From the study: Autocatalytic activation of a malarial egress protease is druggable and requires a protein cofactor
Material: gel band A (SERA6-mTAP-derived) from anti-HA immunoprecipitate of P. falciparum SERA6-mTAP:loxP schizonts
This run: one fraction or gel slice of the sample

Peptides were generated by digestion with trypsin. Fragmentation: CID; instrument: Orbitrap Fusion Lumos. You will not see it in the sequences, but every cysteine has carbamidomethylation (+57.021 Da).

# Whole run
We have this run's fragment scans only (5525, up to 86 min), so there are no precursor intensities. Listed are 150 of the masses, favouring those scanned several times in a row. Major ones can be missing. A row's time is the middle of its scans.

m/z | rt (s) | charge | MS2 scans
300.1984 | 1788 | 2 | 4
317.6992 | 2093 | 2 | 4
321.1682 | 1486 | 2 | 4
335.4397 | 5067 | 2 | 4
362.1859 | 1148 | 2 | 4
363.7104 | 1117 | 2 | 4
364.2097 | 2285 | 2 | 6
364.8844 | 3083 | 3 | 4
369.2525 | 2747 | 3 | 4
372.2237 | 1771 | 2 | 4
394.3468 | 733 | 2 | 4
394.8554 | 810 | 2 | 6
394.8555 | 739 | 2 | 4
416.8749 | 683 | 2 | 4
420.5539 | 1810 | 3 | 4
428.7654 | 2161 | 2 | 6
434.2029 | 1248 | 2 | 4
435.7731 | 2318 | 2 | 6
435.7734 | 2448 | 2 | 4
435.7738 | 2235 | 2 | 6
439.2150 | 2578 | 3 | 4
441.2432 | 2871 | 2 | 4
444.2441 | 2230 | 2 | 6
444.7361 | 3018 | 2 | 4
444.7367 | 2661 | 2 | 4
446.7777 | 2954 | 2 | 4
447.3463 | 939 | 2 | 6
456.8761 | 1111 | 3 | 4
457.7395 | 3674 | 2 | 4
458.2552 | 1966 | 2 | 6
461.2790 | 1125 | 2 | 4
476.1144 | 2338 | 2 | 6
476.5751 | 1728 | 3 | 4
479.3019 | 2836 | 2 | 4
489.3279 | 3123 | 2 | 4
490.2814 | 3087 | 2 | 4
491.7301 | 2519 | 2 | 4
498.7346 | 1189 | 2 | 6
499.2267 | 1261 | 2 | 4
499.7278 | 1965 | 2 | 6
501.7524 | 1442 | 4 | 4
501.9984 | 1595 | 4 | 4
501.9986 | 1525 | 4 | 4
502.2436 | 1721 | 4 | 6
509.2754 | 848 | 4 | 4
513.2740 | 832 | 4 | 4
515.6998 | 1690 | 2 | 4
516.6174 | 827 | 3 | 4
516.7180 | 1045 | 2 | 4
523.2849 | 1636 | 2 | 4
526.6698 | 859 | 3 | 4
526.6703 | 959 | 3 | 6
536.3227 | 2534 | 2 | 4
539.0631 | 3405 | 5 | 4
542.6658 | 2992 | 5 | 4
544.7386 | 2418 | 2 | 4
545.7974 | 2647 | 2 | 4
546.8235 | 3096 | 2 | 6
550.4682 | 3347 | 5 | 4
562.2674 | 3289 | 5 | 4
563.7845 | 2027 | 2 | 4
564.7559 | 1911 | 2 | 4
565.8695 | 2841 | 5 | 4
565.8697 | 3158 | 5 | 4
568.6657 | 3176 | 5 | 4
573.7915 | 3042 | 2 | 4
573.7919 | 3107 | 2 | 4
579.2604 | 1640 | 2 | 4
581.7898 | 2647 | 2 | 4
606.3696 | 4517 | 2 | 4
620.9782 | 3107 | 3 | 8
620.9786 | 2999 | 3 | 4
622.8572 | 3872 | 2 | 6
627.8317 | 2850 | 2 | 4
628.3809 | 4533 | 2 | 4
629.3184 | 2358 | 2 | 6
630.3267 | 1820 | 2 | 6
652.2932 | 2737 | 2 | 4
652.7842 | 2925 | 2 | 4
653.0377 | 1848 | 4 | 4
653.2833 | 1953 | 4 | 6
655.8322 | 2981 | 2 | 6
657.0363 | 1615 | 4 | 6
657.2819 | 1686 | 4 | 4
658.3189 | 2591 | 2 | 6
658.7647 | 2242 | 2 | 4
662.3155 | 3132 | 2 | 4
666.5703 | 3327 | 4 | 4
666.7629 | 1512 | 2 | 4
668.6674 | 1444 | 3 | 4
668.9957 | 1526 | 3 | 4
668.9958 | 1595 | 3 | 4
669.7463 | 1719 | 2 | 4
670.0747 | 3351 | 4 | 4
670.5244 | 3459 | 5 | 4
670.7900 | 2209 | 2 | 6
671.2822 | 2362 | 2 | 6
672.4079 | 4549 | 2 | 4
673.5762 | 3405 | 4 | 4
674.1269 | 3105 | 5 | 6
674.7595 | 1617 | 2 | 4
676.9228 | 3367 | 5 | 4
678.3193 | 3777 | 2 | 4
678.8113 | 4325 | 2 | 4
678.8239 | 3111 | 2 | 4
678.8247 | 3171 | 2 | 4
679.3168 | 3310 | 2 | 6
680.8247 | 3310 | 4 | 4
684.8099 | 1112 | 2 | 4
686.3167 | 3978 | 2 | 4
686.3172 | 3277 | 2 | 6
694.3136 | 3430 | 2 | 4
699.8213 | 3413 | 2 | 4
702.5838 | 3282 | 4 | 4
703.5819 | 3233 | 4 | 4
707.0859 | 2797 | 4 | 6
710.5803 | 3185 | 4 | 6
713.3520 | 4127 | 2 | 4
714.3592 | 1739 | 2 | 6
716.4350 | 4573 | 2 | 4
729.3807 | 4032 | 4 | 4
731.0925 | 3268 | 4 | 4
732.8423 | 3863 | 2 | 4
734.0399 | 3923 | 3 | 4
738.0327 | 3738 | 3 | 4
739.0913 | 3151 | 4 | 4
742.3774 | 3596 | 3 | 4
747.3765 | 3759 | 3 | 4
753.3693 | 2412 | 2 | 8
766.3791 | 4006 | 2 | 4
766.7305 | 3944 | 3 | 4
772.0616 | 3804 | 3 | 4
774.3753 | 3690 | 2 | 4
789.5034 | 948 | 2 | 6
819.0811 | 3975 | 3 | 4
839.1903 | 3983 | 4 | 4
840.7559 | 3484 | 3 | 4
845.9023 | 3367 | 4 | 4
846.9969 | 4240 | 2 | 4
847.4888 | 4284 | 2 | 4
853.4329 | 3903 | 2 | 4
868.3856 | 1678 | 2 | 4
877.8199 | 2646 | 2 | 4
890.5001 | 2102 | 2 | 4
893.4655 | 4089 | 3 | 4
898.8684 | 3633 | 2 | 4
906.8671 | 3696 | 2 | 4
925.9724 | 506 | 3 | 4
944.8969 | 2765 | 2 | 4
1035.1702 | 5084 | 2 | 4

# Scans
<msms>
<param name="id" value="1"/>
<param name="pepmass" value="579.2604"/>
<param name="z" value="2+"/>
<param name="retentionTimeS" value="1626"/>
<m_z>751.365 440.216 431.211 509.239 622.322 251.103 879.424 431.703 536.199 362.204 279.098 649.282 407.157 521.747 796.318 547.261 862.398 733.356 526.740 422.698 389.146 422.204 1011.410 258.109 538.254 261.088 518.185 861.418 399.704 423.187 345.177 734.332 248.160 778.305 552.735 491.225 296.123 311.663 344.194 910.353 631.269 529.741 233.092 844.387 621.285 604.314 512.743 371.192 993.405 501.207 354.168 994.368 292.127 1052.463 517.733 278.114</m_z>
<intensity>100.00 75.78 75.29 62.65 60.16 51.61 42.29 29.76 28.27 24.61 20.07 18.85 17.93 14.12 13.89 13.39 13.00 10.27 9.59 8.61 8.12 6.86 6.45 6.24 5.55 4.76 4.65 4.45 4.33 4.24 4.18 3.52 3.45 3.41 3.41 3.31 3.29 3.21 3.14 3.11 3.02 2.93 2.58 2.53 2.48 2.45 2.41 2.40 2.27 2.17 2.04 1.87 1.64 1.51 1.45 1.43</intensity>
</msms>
Annotation: 248.160 y2 +TK | 362.204 y3 +N | 509.239 y4 +M(ox) | 622.322 y5 +L | 311.663 y5++ | 751.365 y6 +E | 879.424 y7 +Q | 440.216 y7++ | 521.747 y8++ +Y | 279.098 b2 +DY | 407.157 b3 +Q | 536.199 b4 +E | 649.282 b5 +L | 796.318 b6 +M(ox) | 910.353 b7 +N | 1011.410 b8 +T | 344.194 y3-H2O | 345.177 y3-NH3 | 491.225 y4-H2O | 604.314 y5-H2O | 733.356 y6-H2O | 734.332 y6-NH3 | 861.418 y7-H2O | 862.398 y7-NH3 | 431.211 y7-H2O++ | 431.703 y7-NH3++ | 512.743 y8-H2O++ | 261.088 b2-H2O | 389.146 b3-H2O | 518.185 b4-H2O | 631.269 b5-H2O | 778.305 b6-H2O | 993.405 b8-H2O | 251.103 a2 | 621.285 a5 | 547.261 parent-CH4SO++ | 258.109 int QE | 292.127 int YQ | 371.192 int QEL
Likeliest peptide: DYQELM(ox)NTK
Est. probability: 0.99
Protein: Keratin, type II cytoskeletal 1 (KRT1, P04264, Homo sapiens) (or a close relative), a common contaminant

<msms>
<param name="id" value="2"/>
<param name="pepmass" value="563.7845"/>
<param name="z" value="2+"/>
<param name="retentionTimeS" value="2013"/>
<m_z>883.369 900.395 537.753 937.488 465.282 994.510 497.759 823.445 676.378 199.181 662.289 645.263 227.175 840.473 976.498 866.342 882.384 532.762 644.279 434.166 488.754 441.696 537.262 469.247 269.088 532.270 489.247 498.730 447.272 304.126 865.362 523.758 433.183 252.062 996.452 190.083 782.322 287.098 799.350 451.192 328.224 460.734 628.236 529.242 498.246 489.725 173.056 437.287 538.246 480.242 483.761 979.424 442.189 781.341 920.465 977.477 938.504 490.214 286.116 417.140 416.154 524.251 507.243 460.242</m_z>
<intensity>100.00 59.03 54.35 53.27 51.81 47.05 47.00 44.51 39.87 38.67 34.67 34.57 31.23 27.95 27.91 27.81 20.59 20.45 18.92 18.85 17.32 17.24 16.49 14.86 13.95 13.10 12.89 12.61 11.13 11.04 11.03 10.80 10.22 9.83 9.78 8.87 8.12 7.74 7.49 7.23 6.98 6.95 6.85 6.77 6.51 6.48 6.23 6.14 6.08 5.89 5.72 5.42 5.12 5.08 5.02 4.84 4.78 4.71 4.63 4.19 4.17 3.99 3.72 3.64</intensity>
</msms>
Annotation: 190.083 y2 +GN | 304.126 y3 +N | 451.192 y4 +F | 662.289 y6 +PN | 799.350 y7 +H | 900.395 y8 +T | 507.243 y9++ +I | 227.175 b2 +II | 328.224 b3 +T | 465.282 b4 +H | 676.378 b6 +PN | 823.445 b7 +F | 937.488 b8 +N | 469.247 b8++ | 994.510 b9 +G | 497.759 b9++ | 173.056 y2-NH3 | 286.116 y3-H2O | 287.098 y3-NH3 | 433.183 y4-H2O | 434.166 y4-NH3 | 645.263 y6-NH3 | 782.322 y7-NH3 | 882.384 y8-H2O | 883.369 y8-NH3 | 441.696 y8-H2O++ | 442.189 y8-NH3++ | 996.452 y9-NH3 | 498.730 y9-NH3++ | 447.272 b4-H2O | 920.465 b8-NH3 | 460.242 b8-H2O++ | 460.734 b8-NH3++ | 976.498 b9-H2O | 977.477 b9-NH3 | 488.754 b9-H2O++ | 489.247 b9-NH3++ | 199.181 a2 | 437.287 a4
Likeliest peptide: IITHPNFNGN
Est. probability: 0.99
Protein: Trypsin (P00761, Sus scrofa), a common contaminant

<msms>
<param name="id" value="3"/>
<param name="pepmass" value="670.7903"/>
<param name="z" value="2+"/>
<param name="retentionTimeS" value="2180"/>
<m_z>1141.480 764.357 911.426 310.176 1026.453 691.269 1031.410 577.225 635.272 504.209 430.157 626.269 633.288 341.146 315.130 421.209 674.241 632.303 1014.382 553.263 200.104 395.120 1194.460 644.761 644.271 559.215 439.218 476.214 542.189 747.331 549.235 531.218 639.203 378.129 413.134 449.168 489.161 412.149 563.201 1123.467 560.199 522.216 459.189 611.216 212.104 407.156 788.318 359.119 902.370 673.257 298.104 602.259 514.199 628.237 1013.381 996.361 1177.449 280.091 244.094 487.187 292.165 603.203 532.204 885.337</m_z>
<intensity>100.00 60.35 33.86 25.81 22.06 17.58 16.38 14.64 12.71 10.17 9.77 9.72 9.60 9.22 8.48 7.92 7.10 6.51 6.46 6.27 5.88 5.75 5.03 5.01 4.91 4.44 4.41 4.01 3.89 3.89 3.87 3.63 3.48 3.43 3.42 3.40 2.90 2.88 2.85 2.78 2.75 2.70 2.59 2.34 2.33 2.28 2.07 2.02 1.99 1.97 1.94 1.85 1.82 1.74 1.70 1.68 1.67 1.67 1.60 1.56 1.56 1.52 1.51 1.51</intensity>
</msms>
Annotation: 310.176 y2 +YK | 439.218 y3 +E | 553.263 y4 +N | 764.357 y6 +NP | 911.426 y7 +F | 1026.453 y8 +D | 1141.480 y9 +D | 635.272 y10++ +Q | 200.104 b2 +AQ | 315.130 b3 +D | 430.157 b4 +D | 577.225 b5 +F | 691.269 b6 +N | 788.318 b7 +P | 902.370 b8 +N | 1031.410 b9 +E | 1194.460 b10 +Y | 292.165 y2-H2O | 421.209 y3-H2O | 632.303 y5-H2O | 633.288 y5-NH3 | 747.331 y6-NH3 | 1123.467 y9-H2O | 626.269 y10-H2O++ | 298.104 b3-NH3 | 412.149 b4-H2O | 413.134 b4-NH3 | 559.215 b5-H2O | 560.199 b5-NH3 | 673.257 b6-H2O | 674.241 b6-NH3 | 885.337 b8-NH3 | 1014.382 b9-NH3 | 1177.449 b10-NH3 | 212.104 int NP | 244.094 int QD | 341.146 int PNE | 359.119 int QDD | 378.129 int DDF | 407.156 int NEY | 504.209 int PNEY
Likeliest peptide: AQDDFNPNEYK
Est. probability: 0.99
Protein: Serine-repeat antigen protein 6 (SERA6, Q9TY96)

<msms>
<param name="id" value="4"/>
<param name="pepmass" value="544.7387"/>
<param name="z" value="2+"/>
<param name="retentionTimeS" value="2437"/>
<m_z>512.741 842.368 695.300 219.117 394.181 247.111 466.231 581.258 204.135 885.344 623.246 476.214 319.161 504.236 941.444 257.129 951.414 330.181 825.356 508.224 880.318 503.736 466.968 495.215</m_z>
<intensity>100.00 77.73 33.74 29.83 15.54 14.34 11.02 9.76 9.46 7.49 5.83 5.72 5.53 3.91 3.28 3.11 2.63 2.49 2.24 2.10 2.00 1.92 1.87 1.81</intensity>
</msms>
Annotation: 204.135 y2 +GK | 319.161 y3 +D | 466.231 y4 +F | 581.258 y5 +D | 695.300 y6 +N | 842.368 y7 +F | 941.444 y8 +V | 247.111 b2 +M(ox)V | 394.181 b3 +F | 508.224 b4 +N | 623.246 b5 +D | 885.344 b7 +FD | 330.181 b3-CH4SO | 219.117 a2 | 512.741 parent-CH4SO++ | 476.214 int VFND
Likeliest peptide: M(ox)VFNDFDGK
Est. probability: 0.99
Protein: Cytoadherence linked asexual protein 9 (PF3D7_0935800, Q8I2G2)

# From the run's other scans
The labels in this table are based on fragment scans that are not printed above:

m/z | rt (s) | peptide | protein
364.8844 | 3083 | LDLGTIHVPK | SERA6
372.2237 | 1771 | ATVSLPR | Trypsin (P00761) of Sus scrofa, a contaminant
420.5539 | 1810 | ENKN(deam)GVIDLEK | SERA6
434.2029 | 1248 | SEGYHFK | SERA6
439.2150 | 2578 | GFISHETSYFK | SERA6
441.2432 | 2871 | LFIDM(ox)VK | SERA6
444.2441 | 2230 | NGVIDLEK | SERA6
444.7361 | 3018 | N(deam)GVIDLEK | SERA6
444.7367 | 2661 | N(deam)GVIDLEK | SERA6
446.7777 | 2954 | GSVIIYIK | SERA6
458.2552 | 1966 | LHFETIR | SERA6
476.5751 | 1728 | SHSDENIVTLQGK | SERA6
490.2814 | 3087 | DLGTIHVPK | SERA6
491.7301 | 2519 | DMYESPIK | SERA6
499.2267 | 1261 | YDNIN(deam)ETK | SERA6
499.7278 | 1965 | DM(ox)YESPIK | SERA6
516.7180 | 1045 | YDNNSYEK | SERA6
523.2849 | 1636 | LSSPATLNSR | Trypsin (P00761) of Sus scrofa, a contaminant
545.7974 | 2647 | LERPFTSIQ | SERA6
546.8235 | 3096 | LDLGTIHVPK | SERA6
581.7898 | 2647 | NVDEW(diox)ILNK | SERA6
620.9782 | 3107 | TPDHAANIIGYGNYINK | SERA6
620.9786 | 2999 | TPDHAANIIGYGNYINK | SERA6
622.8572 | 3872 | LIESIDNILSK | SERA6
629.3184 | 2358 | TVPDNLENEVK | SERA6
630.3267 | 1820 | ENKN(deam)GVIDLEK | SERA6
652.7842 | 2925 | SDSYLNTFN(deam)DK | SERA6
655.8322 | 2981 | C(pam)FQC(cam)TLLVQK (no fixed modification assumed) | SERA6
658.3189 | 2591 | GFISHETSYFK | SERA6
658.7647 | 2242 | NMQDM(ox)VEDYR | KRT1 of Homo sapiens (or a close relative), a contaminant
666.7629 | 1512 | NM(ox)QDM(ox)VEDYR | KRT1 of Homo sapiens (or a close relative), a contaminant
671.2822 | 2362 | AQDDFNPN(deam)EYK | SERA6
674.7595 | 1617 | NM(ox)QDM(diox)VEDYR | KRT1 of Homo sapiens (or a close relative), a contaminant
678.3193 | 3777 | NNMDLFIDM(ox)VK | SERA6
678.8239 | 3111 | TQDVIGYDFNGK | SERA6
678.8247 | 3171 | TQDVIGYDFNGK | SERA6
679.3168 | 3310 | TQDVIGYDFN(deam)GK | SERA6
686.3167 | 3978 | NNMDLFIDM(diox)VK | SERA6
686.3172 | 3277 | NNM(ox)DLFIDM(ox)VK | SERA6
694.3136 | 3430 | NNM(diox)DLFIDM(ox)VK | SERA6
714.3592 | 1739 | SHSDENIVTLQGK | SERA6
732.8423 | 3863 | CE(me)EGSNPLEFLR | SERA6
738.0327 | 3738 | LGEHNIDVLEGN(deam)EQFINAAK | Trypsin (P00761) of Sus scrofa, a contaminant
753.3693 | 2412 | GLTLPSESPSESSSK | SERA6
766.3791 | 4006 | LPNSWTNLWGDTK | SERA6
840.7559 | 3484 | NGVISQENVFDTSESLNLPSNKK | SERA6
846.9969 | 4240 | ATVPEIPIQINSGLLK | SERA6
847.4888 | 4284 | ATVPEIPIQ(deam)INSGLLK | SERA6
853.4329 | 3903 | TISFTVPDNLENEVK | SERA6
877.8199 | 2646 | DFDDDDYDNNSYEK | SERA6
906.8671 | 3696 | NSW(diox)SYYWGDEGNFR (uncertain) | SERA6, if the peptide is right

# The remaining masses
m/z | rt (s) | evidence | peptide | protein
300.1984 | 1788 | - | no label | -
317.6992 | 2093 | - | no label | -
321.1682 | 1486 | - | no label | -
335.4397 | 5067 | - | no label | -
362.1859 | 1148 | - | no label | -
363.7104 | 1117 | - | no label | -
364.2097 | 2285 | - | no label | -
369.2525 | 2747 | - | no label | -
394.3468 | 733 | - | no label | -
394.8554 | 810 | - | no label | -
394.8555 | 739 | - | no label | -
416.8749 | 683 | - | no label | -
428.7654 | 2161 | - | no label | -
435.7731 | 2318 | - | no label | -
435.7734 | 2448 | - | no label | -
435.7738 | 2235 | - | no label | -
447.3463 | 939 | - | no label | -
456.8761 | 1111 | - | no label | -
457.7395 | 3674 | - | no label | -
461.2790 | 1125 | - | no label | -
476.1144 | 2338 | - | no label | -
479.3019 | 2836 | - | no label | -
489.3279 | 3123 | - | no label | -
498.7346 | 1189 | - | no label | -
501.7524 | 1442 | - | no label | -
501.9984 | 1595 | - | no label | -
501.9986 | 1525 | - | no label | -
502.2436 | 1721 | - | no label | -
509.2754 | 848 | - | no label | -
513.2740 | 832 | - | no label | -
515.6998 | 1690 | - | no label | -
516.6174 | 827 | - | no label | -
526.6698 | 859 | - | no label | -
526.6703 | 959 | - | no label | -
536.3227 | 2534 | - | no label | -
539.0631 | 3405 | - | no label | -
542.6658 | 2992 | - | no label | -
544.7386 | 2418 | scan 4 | M(ox)VFNDFDGK | Cytoadherence linked asexual protein 9 (Q8I2G2)
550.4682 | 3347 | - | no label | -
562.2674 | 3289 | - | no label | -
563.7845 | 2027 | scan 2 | IITHPNFNGN | Trypsin (P00761) of Sus scrofa, a contaminant
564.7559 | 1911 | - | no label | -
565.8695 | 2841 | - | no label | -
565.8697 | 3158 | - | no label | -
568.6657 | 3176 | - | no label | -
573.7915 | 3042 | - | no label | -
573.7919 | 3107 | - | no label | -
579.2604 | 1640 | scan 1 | DYQELM(ox)NTK | KRT1 of Homo sapiens (or a close relative), a contaminant
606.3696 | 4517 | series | probably an ethoxylated polymer, in a series with steps of C2H4O | -
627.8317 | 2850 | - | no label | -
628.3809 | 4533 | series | probably an ethoxylated polymer, in a series with steps of C2H4O | -
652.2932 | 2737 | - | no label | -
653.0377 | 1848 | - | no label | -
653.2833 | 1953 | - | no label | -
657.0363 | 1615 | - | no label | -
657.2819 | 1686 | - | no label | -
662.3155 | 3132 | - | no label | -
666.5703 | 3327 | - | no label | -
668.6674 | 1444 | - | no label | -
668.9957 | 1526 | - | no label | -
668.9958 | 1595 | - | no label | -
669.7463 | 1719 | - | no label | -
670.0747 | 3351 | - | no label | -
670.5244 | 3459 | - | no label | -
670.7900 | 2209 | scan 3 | AQDDFNPNEYK | SERA6
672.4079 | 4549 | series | probably an ethoxylated polymer, in a series with steps of C2H4O | -
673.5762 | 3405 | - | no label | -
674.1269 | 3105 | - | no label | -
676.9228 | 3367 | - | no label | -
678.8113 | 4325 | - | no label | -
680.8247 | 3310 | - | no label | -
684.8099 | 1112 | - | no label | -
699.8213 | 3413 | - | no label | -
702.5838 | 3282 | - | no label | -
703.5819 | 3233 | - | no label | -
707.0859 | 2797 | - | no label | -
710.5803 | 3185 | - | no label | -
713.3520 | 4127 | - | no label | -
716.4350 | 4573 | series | probably an ethoxylated polymer, in a series with steps of C2H4O | -
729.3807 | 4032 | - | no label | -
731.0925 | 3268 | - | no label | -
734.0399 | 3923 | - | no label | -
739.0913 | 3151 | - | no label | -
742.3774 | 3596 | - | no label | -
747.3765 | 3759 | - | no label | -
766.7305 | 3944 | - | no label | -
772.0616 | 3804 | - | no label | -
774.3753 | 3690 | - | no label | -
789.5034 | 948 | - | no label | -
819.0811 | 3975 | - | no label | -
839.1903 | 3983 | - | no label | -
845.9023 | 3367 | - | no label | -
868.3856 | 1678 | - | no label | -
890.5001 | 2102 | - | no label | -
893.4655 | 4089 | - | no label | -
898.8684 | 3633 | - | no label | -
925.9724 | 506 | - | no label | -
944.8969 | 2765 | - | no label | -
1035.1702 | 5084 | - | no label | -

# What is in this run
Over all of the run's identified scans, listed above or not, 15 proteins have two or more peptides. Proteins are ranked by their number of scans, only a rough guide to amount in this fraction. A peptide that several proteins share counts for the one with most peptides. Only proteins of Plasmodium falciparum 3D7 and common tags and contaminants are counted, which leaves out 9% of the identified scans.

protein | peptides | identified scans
Serine-repeat antigen protein 6 (SERA6, Q9TY96) | 235 | 762
Trypsin (P00761, Sus scrofa), a common contaminant | 46 | 172
Keratin, type II cytoskeletal 1 (KRT1, P04264, Homo sapiens), a common contaminant | 31 | 79
Keratin, type I cytoskeletal 9 (KRT9, P35527, Homo sapiens), a common contaminant | 30 | 70
Ring-infected erythrocyte surface antigen (PF3D7_1149200, Q8IHN1) | 26 | 59
Cytoadherence linked asexual protein 9 (PF3D7_0935800, Q8I2G2) | 26 | 49
Keratin, type I cytoskeletal 10 (KRT10, P13645, Homo sapiens), a common contaminant | 15 | 32
Keratin, type II cytoskeletal 2 epidermal (KRT2, P35908, Homo sapiens), a common contaminant | 14 | 25
Keratin, type II cytoskeletal 6A (KRT6A, P02538, Homo sapiens), a common contaminant | 8 | 15
Cytoadherence-linked asexual protein 3.1 (CLAG3.1, O77310) | 7 | 12
Keratin, type I cytoskeletal 14 (KRT14, P02533, Homo sapiens), a common contaminant | 5 | 12
Keratin, type II cytoskeletal 5 (KRT5, P13647, Homo sapiens), a common contaminant | 5 | 9
Ring-infected erythrocyte surface antigen (PF3D7_0102200, Q8I0U6) | 5 | 8
Hornerin (HRNR, Q86YZ3, Homo sapiens), a common contaminant | 2 | 4
Antigen 332, DBL-like protein (PF3D7_1149000, Q8IHN4) | 2 | 4